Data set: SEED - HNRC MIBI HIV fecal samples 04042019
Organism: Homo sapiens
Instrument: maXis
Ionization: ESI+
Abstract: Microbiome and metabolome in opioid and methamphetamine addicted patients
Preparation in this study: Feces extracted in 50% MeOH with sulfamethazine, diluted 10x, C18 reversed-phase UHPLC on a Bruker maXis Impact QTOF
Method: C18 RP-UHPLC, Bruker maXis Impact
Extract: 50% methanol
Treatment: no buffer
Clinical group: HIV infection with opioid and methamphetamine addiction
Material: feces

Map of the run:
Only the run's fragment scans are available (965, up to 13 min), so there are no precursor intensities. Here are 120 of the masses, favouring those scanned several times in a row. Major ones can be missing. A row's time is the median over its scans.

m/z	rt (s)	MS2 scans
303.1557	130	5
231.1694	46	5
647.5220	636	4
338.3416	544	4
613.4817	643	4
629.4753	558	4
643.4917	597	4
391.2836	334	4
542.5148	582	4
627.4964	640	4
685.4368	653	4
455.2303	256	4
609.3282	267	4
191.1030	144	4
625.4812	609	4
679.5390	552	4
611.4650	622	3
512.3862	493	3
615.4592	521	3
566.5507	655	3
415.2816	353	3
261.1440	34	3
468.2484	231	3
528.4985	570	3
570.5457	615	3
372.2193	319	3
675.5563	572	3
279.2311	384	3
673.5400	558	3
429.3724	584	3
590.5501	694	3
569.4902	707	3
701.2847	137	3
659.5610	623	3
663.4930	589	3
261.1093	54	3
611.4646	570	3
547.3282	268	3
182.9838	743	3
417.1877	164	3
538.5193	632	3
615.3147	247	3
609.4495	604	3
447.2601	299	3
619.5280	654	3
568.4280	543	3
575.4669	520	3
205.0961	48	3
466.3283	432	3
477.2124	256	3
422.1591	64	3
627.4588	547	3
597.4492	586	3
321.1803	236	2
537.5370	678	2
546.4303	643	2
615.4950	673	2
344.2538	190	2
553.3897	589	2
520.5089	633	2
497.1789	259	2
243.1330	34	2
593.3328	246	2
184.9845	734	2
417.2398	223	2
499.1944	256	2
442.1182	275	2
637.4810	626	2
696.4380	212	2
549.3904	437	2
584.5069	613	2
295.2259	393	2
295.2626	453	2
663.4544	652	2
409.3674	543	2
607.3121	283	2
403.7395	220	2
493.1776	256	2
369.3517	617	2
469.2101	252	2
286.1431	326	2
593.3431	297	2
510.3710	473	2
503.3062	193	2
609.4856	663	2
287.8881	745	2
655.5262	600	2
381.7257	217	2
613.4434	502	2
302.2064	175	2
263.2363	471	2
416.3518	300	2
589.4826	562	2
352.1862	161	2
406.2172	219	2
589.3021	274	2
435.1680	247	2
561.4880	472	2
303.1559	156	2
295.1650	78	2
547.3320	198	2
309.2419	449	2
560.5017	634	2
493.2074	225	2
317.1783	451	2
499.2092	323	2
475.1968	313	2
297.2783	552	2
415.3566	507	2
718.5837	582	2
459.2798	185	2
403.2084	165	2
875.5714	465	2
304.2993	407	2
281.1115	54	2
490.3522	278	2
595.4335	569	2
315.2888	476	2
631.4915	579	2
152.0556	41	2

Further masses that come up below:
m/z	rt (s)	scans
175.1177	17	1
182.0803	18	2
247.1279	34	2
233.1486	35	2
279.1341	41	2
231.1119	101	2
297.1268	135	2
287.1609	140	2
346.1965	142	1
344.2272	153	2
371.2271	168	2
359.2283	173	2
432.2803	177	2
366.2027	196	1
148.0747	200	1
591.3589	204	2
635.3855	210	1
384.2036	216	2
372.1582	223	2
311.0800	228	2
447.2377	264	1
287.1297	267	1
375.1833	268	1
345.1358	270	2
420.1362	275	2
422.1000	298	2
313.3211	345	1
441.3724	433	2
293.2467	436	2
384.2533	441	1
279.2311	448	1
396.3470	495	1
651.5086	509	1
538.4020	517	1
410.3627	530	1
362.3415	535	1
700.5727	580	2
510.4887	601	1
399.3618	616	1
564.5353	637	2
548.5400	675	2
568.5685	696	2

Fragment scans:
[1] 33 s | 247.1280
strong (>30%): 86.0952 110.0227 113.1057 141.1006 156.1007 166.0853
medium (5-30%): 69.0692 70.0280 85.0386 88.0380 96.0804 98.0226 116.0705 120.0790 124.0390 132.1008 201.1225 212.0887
Level 3: C10H18N2O5 | [M+H]+ | aspartylleucine or isomer | CC(C)CC(NC(=O)C(N)CC(=O)O)C(=O)O.
Peak formulas, by exact mass: m/z 69.0692 C5H9+; m/z 70.0280 C3H4NO+; m/z 85.0386 C3H5N2O+; m/z 86.0952 C5H12N+; m/z 88.0380 C3H6NO2+; m/z 98.0226 C4H4NO2+; m/z 110.0227 C5H4NO2+; m/z 113.1057 C6H13N2+; m/z 116.0705 C5H10NO2+; m/z 120.0790 C8H10N+; m/z 124.0390 C6H6NO2+; m/z 132.1008 C6H14NO2+; m/z 141.1006 C7H13N2O+; m/z 156.1007 C8H14NO2+ (loss of C2H5NO3); m/z 166.0853 C9H12NO2+; m/z 201.1225 C9H17N2O3+ (loss of CH2O2); m/z 212.0887 C10H14NO4+ (loss of H2O + NH3)

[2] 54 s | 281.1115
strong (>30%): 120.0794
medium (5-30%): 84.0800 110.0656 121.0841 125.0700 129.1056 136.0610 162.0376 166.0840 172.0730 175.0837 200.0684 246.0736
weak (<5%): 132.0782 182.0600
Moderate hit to Asp-Phe, NC(CC(=O)O)C(=O)NC(Cc1ccccc1)C(=O)O; C13H16N2O5 as [M+H]+. The formula is firmer than the structure.
Peak formulas, by exact mass: m/z 120.0794 C8H10N+; m/z 166.0840 C9H12NO2+; m/z 200.0684 C12H10NO2+; m/z 246.0736 C13H12NO4+ (loss of H2O + NH3)

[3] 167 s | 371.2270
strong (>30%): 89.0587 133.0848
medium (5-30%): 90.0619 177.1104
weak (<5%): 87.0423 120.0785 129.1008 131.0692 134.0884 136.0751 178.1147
Best structure, with high confidence: Octaethylene glycol, OCCOCCOCCOCCOCCOCCOCCOCCO (C16H34O9, [M+H]+). Confidence 0.92.
Peak formulas, by exact mass: m/z 89.0587 C4H9O2+; m/z 133.0848 C6H13O3+; m/z 177.1104 C8H17O4+
Candidates for C16H34O9 [M+H]+, with the chance of each: Octaethylene glycol, OCCOCCOCCOCCOCCOCCOCCOCCO, p=92%; other, p=8%

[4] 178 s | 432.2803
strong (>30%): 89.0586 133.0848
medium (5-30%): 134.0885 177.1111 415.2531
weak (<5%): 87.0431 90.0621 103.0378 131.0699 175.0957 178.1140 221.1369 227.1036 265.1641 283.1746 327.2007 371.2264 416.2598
[M+NH4]+ of C18H38O10, probably Nonaethylene glycol, OCCOCCOCCOCCOCCOCCOCCOCCOCCO. Confidence 0.88.
Peak formulas, by exact mass: m/z 89.0586 C4H9O2+; m/z 133.0848 C6H13O3+; m/z 177.1111 C8H17O4+; m/z 221.1369 C10H21O5+; m/z 227.1036 C15H15O2+
Candidates for C18H38O10 [M+NH4]+, with the chance of each: Nonaethylene glycol, OCCOCCOCCOCCOCCOCCOCCOCCOCCO, p=88%; other, p=12%

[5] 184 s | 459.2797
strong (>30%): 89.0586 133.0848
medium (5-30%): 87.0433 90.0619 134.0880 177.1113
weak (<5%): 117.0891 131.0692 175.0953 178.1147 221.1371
Formula C20H42O11, ion [M+H]+. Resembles decaethylene glycol (OCCOCCOCCOCCOCCOCCOCCOCCOCCOCCO) but not peak for peak; possibly an isomer.
Peak formulas, by exact mass: m/z 87.0433 C4H7O2+; m/z 89.0586 C4H9O2+; m/z 117.0891 C6H13O2+; m/z 131.0692 C6H11O3+; m/z 133.0848 C6H13O3+; m/z 175.0953 C8H15O4+; m/z 177.1113 C8H17O4+; m/z 221.1371 C10H21O5+

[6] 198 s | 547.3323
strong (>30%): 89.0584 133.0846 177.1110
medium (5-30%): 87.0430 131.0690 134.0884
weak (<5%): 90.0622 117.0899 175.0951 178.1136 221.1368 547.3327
[M+H]+ of C24H50O13, probably dodecaethylene glycol, OCCOCCOCCOCCOCCOCCOCCOCCOCCOCCOCCOCCO. Confidence 0.83. Class: Organooxygen compounds.
Peak formulas, by exact mass: m/z 87.0430 C4H7O2+; m/z 89.0584 C4H9O2+; m/z 131.0690 C6H11O3+; m/z 133.0846 C6H13O3+; m/z 177.1110 C8H17O4+; m/z 547.3327 C24H51O13+ precursor
Candidates for C24H50O13 [M+H]+, with the chance of each: dodecaethylene glycol, OCCOCCOCCOCCOCCOCCOCCOCCOCCOCCOCCOCCO, p=83%; other, p=17%

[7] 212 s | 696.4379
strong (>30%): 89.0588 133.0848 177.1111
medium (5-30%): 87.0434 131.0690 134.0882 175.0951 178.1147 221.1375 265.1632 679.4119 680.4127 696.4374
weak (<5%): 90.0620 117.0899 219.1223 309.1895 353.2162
[M+NH4]+ of C30H62O16, probably HO-PEG15-OH, OCCOCCOCCOCCOCCOCCOCCOCCOCCOCCOCCOCCOCCOCCOCCO. Confidence 0.76. Class: Organooxygen compounds.
Peak formulas, by exact mass: m/z 87.0434 C4H7O2+; m/z 89.0588 C4H9O2+; m/z 131.0690 C6H11O3+; m/z 133.0848 C6H13O3+; m/z 175.0951 C8H15O4+; m/z 177.1111 C8H17O4+; m/z 221.1375 C10H21O5+; m/z 265.1632 C12H25O6+; m/z 309.1895 C14H29O7+; m/z 696.4374 C30H66NO16+ precursor
Candidates for C30H62O16 [M+NH4]+, with the chance of each: HO-PEG15-OH, OCCOCCOCCOCCOCCOCCOCCOCCOCCOCCOCCOCCOCCOCCOCCO, p=76%; other, p=24%

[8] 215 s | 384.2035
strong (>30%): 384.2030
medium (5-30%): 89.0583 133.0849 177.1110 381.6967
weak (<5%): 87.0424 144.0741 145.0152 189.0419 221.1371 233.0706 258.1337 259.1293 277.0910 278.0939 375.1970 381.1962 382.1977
[M+Na]+ of C23H27N3O; best candidate, uncertain: Prenoxdiazine, c1ccc(C(Cc2noc(CCN3CCCCC3)n2)c2ccccc2)cc1. This scan alone may not settle the call. Confidence 0.57.
Peak formulas, by exact mass: m/z 259.1293 C17H18NNa+•
Candidates for C23H27N3O [M+Na]+, with the chance of each: Prenoxdiazine, c1ccc(C(Cc2noc(CCN3CCCCC3)n2)c2ccccc2)cc1, p=57%; other, p=43%

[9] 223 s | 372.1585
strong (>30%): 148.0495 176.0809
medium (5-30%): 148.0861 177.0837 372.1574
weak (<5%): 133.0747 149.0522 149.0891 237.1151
Putatively Trazodone (C19H22ClN5O, [M+H]+): O=c1n(CCCN2CCN(c3cccc(Cl)c3)CC2)nc2ccccn12.
Peak formulas, by exact mass: m/z 133.0747 C8H9N2+; m/z 148.0495 C7H6N3O+; m/z 148.0861 C8H10N3+; m/z 176.0809 C9H10N3O+; m/z 372.1574 C19H23ClN5O+ precursor

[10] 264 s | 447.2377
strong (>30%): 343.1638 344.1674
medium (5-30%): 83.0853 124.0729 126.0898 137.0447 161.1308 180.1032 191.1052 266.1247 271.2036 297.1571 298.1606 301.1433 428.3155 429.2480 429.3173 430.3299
[M+Na]+ of C23H36O7; best candidate, uncertain: pravastatin, CCC(C)C(=O)OC1CC(O)C=C2C=CC(C)C(CCC(O)CC(O)CC(=O)O)C21. This scan alone may not settle the call. Confidence 0.54.
Peak formulas, by exact mass: m/z 83.0853 C6H11+; m/z 161.1308 C12H17+; m/z 191.1052 C12H15O2+; m/z 271.2036 C19H27O+
Candidates for C23H36O7 [M+Na]+, with the chance of each: pravastatin, CCC(C)C(=O)OC1CC(O)C=C2C=CC(C)C(CCC(O)CC(O)CC(=O)O)C21, p=54%; CCC(C)C(=O)OC1CC=CC2=CC(O)C(C)C(CCC(O)CC(O)CC(=O)O)C21, p=10%; CCC(O)CC(O)C(C(=O)O)C1C(C)C=CC2=CC(O)CC(OC(=O)C(C)CC)C21, p=3%; CCC(C)C(=O)OC1(O)CC(O)C=C2C=CC(C)C(CCCCC(O)CC(=O)O)C21, p=3%; other, p=30%

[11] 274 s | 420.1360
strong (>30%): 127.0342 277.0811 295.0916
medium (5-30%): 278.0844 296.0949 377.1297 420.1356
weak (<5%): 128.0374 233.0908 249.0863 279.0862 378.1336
Level 3: C20H19F2N3O5 | [M+H]+ | Dolutegravir or isomer | CC1CCOC2Cn3cc(C(=O)NCc4ccc(F)cc4F)c(=O)c(O)c3C(=O)N12.
Peak formulas, by exact mass: m/z 295.0916 C19H13F2O+; m/z 377.1297 C19H19F2N2O4+ (loss of HNCO); m/z 420.1356 C20H20F2N3O5+ precursor

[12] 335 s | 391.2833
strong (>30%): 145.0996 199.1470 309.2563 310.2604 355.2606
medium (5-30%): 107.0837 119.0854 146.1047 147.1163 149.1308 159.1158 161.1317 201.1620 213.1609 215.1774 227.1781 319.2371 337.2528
Level 2: 12-Ketolithocholic acid | C24H38O4 | [M+H]+ | CC(CCC(=O)O)C1CCC2C3CCC4CC(O)CCC4(C)C3CC(=O)C12C.
Peak formulas, by exact mass: m/z 107.0837 C8H11+; m/z 119.0854 C9H11+; m/z 145.0996 C11H13+; m/z 147.1163 C11H15+; m/z 149.1308 C11H17+; m/z 159.1158 C12H15+; m/z 161.1317 C12H17+; m/z 199.1470 C15H19+; m/z 201.1620 C15H21+; m/z 213.1609 C16H21+; m/z 215.1774 C16H23+; m/z 227.1781 C17H23+; m/z 309.2563 C23H33+; m/z 355.2606 C24H35O2+ (loss of 2 H2O)

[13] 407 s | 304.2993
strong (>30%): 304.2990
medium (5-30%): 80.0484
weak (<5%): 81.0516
[M]+ of C21H38N: Cetylpyridinium, CCCCCCCCCCCCCCCC[n+]1ccccc1, or an isomer much like it. Confidence 0.91.
Peak formulas, by exact mass: m/z 80.0484 C5H6N+; m/z 304.2990 C21H38N+ precursor

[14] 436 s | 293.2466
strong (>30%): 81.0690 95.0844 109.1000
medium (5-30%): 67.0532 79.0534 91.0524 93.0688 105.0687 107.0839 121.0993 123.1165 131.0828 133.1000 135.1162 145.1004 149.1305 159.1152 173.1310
A weak lead: FA 18:3 methyl ester, C19H32O2, [M+H]+. Confidence 0.53.
Peak formulas, by exact mass: m/z 67.0532 C5H7+; m/z 79.0534 C6H7+; m/z 81.0690 C6H9+; m/z 93.0688 C7H9+; m/z 95.0844 C7H11+; m/z 105.0687 C8H9+; m/z 107.0839 C8H11+; m/z 109.1000 C8H13+; m/z 121.0993 C9H13+; m/z 123.1165 C9H15+; m/z 133.1000 C10H13+; m/z 135.1162 C10H15+; m/z 145.1004 C11H13+; m/z 149.1305 C11H17+; m/z 159.1152 C12H15+

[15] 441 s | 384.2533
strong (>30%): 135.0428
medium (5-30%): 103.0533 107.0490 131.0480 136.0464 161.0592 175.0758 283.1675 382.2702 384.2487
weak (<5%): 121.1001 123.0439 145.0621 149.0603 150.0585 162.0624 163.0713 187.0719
Neutral formula C24H33NO3 ([M+H]+); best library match guineensine, SMILES CC(C)CNC(=O)C=CC=CCCCCCCC=Cc1ccc2c(c1)OCO2. Chain, branch and double-bond positions are not determined.
Peak formulas, by exact mass: m/z 103.0533 C8H7+; m/z 107.0490 C7H7O+; m/z 123.0439 C7H7O2+; m/z 131.0480 C9H7O+; m/z 135.0428 C8H7O2+; m/z 161.0592 C10H9O2+; m/z 283.1675 C19H23O2+; m/z 384.2487 C24H34NO3+ precursor

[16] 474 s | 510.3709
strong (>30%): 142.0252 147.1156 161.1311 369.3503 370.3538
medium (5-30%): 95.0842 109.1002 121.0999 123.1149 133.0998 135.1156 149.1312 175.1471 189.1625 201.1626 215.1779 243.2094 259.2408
Level 2: C29H52NO4P | [M+H]+ | CC(C)CCCC(C)C1CCC2C3CC=C4CC(OP(=O)(O)OCCN)CCC4(C)C3CCC12C.
Peak formulas, by exact mass: m/z 95.0842 C7H11+; m/z 109.1002 C8H13+; m/z 121.0999 C9H13+; m/z 123.1149 C9H15+; m/z 133.0998 C10H13+; m/z 135.1156 C10H15+; m/z 142.0252 C2H9NO4P+; m/z 147.1156 C11H15+; m/z 149.1312 C11H17+; m/z 161.1311 C12H17+; m/z 175.1471 C13H19+; m/z 189.1625 C14H21+; m/z 201.1626 C15H21+; m/z 215.1779 C16H23+; m/z 243.2094 C18H27+; m/z 259.2408 C19H31+; m/z 369.3503 C27H45+

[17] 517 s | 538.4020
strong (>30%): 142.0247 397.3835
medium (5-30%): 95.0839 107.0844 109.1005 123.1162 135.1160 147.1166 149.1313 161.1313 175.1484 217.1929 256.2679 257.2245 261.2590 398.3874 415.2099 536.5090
[M+H]+ of C31H56NO4P, probably CCC(CCC(C)C1CCC2C3CC=C4CC(OP(=O)(O)OCCN)CCC4(C)C3CCC12C)C(C)C. Confidence 0.72. Class: Steroids and steroid derivatives.
Peak formulas, by exact mass: m/z 95.0839 C7H11+; m/z 107.0844 C8H11+; m/z 109.1005 C8H13+; m/z 123.1162 C9H15+; m/z 135.1160 C10H15+; m/z 142.0247 C2H9NO4P+; m/z 149.1313 C11H17+; m/z 161.1313 C12H17+; m/z 217.1929 C16H25+; m/z 257.2245 C19H29+
Candidates for C31H56NO4P [M+H]+, with the chance of each: CCC(CCC(C)C1CCC2C3CC=C4CC(OP(=O)(O)OCCN)CCC4(C)C3CCC12C)C(C)C, p=72%; other, p=28%

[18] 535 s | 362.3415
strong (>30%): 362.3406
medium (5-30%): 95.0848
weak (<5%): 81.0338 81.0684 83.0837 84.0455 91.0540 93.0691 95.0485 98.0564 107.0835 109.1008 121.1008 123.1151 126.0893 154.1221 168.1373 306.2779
Probably FA 20:3 amide of isobutylamine, C24H43NO, as [M+H]+. Confidence 0.76.
Peak formulas, by exact mass: m/z 81.0338 C5H5O+; m/z 81.0684 C6H9+; m/z 91.0540 C7H7+; m/z 93.0691 C7H9+; m/z 95.0485 C6H7O+; m/z 95.0848 C7H11+; m/z 109.1008 C8H13+; m/z 121.1008 C9H13+; m/z 123.1151 C9H15+; m/z 126.0893 C7H12NO+; m/z 154.1221 C9H16NO+; m/z 168.1373 C10H18NO+; m/z 306.2779 C20H36NO+ (loss of C4H8); m/z 362.3406 C24H44NO+ precursor

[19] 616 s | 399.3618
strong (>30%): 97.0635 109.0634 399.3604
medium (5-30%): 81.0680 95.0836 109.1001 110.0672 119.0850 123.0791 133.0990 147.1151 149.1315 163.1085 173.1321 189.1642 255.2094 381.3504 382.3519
[M+H]+ of C28H46O; best candidate, uncertain: campest-4-en-3-one, CC(C)C(C)CCC(C)C1CCC2C3CCC4=CC(=O)CCC4(C)C3CCC12C. Confidence 0.68.
Peak formulas, by exact mass: m/z 97.0635 C6H9O+; m/z 109.0634 C7H9O+; m/z 109.1001 C8H13+; m/z 119.0850 C9H11+; m/z 123.0791 C8H11O+; m/z 133.0990 C10H13+; m/z 147.1151 C11H15+; m/z 149.1315 C11H17+; m/z 255.2094 C19H27+; m/z 381.3504 C28H45+ (loss of H2O); m/z 399.3604 C28H47O+ precursor
Candidates for C28H46O [M+H]+, with the chance of each: campest-4-en-3-one, CC(C)C(C)CCC(C)C1CCC2C3CCC4=CC(=O)CCC4(C)C3CCC12C, p=68%; CCC(C)CCCC(C)C1CCC2C3CCC4=CC(=O)CCC4(C)C3CCC12C, p=3%; other, p=29%

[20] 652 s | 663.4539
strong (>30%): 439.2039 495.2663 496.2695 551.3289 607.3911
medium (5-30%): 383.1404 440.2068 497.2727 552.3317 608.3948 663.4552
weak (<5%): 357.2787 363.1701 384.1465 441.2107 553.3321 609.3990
[M+H]+ of C42H63O4P, probably Tris(2,4-di-tert-butylphenyl)phosphate, CC(C)(C)c1ccc(OP(=O)(Oc2ccc(C(C)(C)C)cc2C(C)(C)C)Oc2ccc(C(C)(C)C)cc2C(C)(C)C)c(C(C)(C)C)c1.

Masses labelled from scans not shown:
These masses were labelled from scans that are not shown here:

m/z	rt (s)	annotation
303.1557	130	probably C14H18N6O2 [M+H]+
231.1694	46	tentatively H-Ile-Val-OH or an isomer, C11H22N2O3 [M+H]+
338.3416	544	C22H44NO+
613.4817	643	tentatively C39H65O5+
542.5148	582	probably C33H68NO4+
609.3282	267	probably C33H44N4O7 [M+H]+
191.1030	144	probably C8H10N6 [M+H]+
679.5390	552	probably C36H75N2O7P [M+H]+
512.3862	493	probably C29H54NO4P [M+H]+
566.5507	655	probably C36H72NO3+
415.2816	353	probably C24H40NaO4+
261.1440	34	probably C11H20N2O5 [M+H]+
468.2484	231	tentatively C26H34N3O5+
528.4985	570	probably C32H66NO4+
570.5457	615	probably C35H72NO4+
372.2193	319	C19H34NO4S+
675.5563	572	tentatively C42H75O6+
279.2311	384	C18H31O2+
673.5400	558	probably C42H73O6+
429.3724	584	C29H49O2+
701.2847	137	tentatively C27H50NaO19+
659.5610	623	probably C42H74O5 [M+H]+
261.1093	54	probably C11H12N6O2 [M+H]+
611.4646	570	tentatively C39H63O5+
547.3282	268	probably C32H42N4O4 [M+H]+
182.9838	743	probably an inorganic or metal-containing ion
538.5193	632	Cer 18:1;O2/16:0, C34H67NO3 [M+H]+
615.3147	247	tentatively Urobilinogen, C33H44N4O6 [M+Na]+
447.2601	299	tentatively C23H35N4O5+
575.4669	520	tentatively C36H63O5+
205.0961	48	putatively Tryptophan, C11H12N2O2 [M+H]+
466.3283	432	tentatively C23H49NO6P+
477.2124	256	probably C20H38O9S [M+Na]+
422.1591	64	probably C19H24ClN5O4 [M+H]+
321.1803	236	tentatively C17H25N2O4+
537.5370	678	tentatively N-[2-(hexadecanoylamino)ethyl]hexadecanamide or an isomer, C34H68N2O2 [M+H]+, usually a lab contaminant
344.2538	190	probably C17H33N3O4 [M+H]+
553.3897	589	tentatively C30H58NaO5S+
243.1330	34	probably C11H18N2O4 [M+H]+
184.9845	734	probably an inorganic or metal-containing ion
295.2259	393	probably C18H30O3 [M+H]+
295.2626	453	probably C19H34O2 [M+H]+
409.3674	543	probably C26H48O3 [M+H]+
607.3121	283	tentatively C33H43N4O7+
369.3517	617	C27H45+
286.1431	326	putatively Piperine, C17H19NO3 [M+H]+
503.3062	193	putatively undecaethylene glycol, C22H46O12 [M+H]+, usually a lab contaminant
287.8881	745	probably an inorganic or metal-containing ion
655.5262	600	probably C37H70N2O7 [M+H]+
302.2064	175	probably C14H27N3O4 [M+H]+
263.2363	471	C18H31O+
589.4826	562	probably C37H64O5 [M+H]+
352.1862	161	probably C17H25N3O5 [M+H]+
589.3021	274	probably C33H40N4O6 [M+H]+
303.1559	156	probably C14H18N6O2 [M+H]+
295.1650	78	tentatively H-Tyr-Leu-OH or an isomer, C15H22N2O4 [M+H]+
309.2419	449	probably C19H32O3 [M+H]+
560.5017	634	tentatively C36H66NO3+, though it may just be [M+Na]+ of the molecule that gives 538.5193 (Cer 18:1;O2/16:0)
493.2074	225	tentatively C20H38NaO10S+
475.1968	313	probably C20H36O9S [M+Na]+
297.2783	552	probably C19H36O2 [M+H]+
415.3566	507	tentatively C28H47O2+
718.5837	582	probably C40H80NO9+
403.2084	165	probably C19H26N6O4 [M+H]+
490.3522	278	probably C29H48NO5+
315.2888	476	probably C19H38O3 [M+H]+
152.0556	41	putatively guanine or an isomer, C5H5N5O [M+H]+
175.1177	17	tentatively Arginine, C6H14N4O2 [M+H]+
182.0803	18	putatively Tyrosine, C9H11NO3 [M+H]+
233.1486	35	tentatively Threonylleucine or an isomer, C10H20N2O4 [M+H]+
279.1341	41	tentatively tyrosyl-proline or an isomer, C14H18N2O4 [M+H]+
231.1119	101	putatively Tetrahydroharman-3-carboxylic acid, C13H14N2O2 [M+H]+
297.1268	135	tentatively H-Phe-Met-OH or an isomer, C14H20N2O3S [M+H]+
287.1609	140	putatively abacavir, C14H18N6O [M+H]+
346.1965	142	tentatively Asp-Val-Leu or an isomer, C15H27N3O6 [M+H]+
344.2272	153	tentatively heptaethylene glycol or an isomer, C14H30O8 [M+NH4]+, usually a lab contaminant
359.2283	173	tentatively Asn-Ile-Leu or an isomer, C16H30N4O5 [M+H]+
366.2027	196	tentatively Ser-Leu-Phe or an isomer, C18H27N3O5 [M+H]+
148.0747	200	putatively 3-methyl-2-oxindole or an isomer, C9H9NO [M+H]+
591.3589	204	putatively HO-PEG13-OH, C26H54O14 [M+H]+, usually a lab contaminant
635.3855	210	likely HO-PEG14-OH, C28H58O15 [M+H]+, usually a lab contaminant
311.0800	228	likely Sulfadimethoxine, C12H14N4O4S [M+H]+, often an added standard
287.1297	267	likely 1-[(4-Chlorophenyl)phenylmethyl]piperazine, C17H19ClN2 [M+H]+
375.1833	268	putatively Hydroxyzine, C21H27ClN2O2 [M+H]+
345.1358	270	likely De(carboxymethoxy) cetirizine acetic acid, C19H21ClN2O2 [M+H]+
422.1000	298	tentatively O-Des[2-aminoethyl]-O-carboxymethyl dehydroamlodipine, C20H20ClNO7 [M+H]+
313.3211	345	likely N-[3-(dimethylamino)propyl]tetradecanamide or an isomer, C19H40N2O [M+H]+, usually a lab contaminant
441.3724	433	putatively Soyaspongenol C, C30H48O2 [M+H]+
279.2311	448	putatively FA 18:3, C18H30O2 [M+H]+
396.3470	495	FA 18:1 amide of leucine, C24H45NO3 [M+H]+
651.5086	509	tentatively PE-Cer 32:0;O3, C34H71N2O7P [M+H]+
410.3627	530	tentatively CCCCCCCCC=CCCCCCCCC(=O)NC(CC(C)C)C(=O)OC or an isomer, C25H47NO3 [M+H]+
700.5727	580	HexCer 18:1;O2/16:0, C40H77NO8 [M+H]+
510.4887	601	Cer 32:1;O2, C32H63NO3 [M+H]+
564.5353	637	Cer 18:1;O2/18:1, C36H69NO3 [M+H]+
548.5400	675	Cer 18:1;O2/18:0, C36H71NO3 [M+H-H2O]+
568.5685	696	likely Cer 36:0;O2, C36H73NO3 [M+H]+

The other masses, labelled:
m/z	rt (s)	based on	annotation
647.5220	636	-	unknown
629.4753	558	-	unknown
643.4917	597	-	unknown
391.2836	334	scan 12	putatively 12-Ketolithocholic acid, C24H38O4 [M+H]+
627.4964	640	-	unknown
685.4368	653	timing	probably [M+Na]+ of the molecule that gives 663.4544 (likely Tris(2,4-di-tert-butylphenyl)phosphate), usually a lab contaminant
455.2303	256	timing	probably [M+H]+ of the molecule that gives 477.2124 (C20H38O9S)
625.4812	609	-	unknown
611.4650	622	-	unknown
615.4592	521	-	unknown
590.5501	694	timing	probably [M+Na]+ of the molecule that gives 568.5685 (likely Cer 36:0;O2)
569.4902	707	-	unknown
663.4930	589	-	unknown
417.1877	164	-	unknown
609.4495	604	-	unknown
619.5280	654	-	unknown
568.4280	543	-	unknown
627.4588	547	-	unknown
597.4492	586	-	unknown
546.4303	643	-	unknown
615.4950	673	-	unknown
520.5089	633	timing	probably [M+H-H2O]+ of the molecule that gives 538.5193 (Cer 18:1;O2/16:0)
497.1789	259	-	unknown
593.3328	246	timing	probably [M+H]+ of the molecule that gives 615.3147 (tentatively Urobilinogen)
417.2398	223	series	probably a PEG-type polymer or detergent, in a series 44.026 Da apart in neutral mass
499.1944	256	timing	probably [M+2Na-H]+ of the molecule that gives 477.2124 (C20H38O9S)
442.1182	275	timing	probably [M+Na]+ of the molecule that gives 420.1362 (tentatively Dolutegravir or an isomer)
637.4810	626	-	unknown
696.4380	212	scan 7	likely HO-PEG15-OH, C30H62O16 [M+NH4]+, usually a lab contaminant
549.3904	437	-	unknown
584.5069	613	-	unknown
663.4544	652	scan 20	likely Tris(2,4-di-tert-butylphenyl)phosphate, C42H63O4P [M+H]+, usually a lab contaminant
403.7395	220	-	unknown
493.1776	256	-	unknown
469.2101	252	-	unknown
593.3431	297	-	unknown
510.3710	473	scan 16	putatively CC(C)CCCC(C)C1CCC2C3CC=C4CC(OP(=O)(O)OCCN)CCC4(C)C3CCC12C, C29H52NO4P [M+H]+
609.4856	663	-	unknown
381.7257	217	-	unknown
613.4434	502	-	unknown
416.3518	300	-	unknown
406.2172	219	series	probably a PEG-type polymer or detergent, in a series 44.026 Da apart in neutral mass
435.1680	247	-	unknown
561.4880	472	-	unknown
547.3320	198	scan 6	likely dodecaethylene glycol, C24H50O13 [M+H]+, usually a lab contaminant
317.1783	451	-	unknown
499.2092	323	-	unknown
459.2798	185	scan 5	tentatively decaethylene glycol or an isomer, C20H42O11 [M+H]+, usually a lab contaminant
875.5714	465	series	probably a PEG-type polymer or detergent, in a series 44.026 Da apart in neutral mass
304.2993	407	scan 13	Cetylpyridinium or an isomer, C21H38N [M]+, usually a lab contaminant
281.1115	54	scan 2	tentatively Asp-Phe or an isomer, C13H16N2O5 [M+H]+
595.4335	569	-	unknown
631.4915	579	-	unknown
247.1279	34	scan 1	tentatively aspartylleucine or an isomer, C10H18N2O5 [M+H]+
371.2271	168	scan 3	Octaethylene glycol, C16H34O9 [M+H]+, usually a lab contaminant
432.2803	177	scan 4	likely Nonaethylene glycol, C18H38O10 [M+NH4]+, usually a lab contaminant
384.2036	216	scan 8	tentatively Prenoxdiazine, C23H27N3O [M+Na]+
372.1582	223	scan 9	putatively Trazodone, C19H22ClN5O [M+H]+
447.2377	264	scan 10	tentatively pravastatin, C23H36O7 [M+Na]+
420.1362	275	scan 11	tentatively Dolutegravir or an isomer, C20H19F2N3O5 [M+H]+
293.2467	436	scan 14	tentatively FA 18:3 methyl ester, C19H32O2 [M+H]+
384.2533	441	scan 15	putatively guineensine or an isomer, C24H33NO3 [M+H]+
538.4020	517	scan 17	likely CCC(CCC(C)C1CCC2C3CC=C4CC(OP(=O)(O)OCCN)CCC4(C)C3CCC12C)C(C)C, C31H56NO4P [M+H]+
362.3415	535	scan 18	likely FA 20:3 amide of isobutylamine, C24H43NO [M+H]+
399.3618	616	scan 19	tentatively campest-4-en-3-one, C28H46O [M+H]+

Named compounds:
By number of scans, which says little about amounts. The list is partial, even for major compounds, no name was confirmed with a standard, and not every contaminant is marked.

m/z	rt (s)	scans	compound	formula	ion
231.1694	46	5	tentatively H-Ile-Val-OH or an isomer	C11H22N2O3	[M+H]+
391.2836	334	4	putatively 12-Ketolithocholic acid	C24H38O4	[M+H]+
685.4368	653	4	likely Tris(2,4-di-tert-butylphenyl)phosphate, usually a lab contaminant	C42H63O4P	probably [M+Na]+
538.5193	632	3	Cer 18:1;O2/16:0	C34H67NO3	[M+H]+
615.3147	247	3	tentatively Urobilinogen	C33H44N4O6	[M+Na]+
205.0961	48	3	putatively Tryptophan	C11H12N2O2	[M+H]+
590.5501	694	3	likely Cer 36:0;O2	C36H73NO3	probably [M+Na]+
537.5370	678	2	tentatively N-[2-(hexadecanoylamino)ethyl]hexadecanamide or an isomer, usually a lab contaminant	C34H68N2O2	[M+H]+
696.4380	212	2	likely HO-PEG15-OH, usually a lab contaminant	C30H62O16	[M+NH4]+
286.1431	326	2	putatively Piperine	C17H19NO3	[M+H]+
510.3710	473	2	putatively CC(C)CCCC(C)C1CCC2C3CC=C4CC(OP(=O)(O)OCCN)CCC4(C)C3CCC12C	C29H52NO4P	[M+H]+
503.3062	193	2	putatively undecaethylene glycol, usually a lab contaminant	C22H46O12	[M+H]+
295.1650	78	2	tentatively H-Tyr-Leu-OH or an isomer	C15H22N2O4	[M+H]+
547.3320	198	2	likely dodecaethylene glycol, usually a lab contaminant	C24H50O13	[M+H]+
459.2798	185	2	tentatively decaethylene glycol or an isomer, usually a lab contaminant	C20H42O11	[M+H]+
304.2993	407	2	Cetylpyridinium or an isomer, usually a lab contaminant	C21H38N	[M]+
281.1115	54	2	tentatively Asp-Phe or an isomer	C13H16N2O5	[M+H]+
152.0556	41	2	putatively guanine or an isomer	C5H5N5O	[M+H]+
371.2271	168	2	Octaethylene glycol, usually a lab contaminant	C16H34O9	[M+H]+
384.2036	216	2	tentatively Prenoxdiazine	C23H27N3O	[M+Na]+
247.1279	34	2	tentatively aspartylleucine or an isomer	C10H18N2O5	[M+H]+
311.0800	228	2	likely Sulfadimethoxine, often an added standard	C12H14N4O4S	[M+H]+
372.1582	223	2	putatively Trazodone	C19H22ClN5O	[M+H]+
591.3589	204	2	putatively HO-PEG13-OH, usually a lab contaminant	C26H54O14	[M+H]+
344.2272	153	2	tentatively heptaethylene glycol or an isomer, usually a lab contaminant	C14H30O8	[M+NH4]+
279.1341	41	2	tentatively tyrosyl-proline or an isomer	C14H18N2O4	[M+H]+
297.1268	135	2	tentatively H-Phe-Met-OH or an isomer	C14H20N2O3S	[M+H]+
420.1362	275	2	tentatively Dolutegravir or an isomer	C20H19F2N3O5	[M+H]+
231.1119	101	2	putatively Tetrahydroharman-3-carboxylic acid	C13H14N2O2	[M+H]+
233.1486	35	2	tentatively Threonylleucine or an isomer	C10H20N2O4	[M+H]+
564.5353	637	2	Cer 18:1;O2/18:1	C36H69NO3	[M+H]+
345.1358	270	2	likely De(carboxymethoxy) cetirizine acetic acid	C19H21ClN2O2	[M+H]+
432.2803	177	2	likely Nonaethylene glycol, usually a lab contaminant	C18H38O10	[M+NH4]+
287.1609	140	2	putatively abacavir	C14H18N6O	[M+H]+
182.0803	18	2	putatively Tyrosine	C9H11NO3	[M+H]+
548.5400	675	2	Cer 18:1;O2/18:0	C36H71NO3	[M+H-H2O]+
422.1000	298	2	tentatively O-Des[2-aminoethyl]-O-carboxymethyl dehydroamlodipine	C20H20ClNO7	[M+H]+
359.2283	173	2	tentatively Asn-Ile-Leu or an isomer	C16H30N4O5	[M+H]+
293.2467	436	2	tentatively FA 18:3 methyl ester	C19H32O2	[M+H]+
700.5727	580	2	HexCer 18:1;O2/16:0	C40H77NO8	[M+H]+
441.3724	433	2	putatively Soyaspongenol C	C30H48O2	[M+H]+
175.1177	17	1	tentatively Arginine	C6H14N4O2	[M+H]+
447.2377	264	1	tentatively pravastatin	C23H36O7	[M+Na]+
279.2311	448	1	putatively FA 18:3	C18H30O2	[M+H]+
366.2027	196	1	tentatively Ser-Leu-Phe or an isomer	C18H27N3O5	[M+H]+
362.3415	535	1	likely FA 20:3 amide of isobutylamine	C24H43NO	[M+H]+
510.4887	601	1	Cer 32:1;O2	C32H63NO3	[M+H]+
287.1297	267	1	likely 1-[(4-Chlorophenyl)phenylmethyl]piperazine	C17H19ClN2	[M+H]+
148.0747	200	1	putatively 3-methyl-2-oxindole or an isomer	C9H9NO	[M+H]+
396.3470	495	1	FA 18:1 amide of leucine	C24H45NO3	[M+H]+
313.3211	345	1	likely N-[3-(dimethylamino)propyl]tetradecanamide or an isomer, usually a lab contaminant	C19H40N2O	[M+H]+
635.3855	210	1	likely HO-PEG14-OH, usually a lab contaminant	C28H58O15	[M+H]+
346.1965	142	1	tentatively Asp-Val-Leu or an isomer	C15H27N3O6	[M+H]+
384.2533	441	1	putatively guineensine or an isomer	C24H33NO3	[M+H]+
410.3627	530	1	tentatively CCCCCCCCC=CCCCCCCCC(=O)NC(CC(C)C)C(=O)OC or an isomer	C25H47NO3	[M+H]+
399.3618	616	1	tentatively campest-4-en-3-one	C28H46O	[M+H]+
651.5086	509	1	tentatively PE-Cer 32:0;O3	C34H71N2O7P	[M+H]+
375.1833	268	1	putatively Hydroxyzine	C21H27ClN2O2	[M+H]+
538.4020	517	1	likely CCC(CCC(C)C1CCC2C3CC=C4CC(OP(=O)(O)OCCN)CCC4(C)C3CCC12C)C(C)C	C31H56NO4P	[M+H]+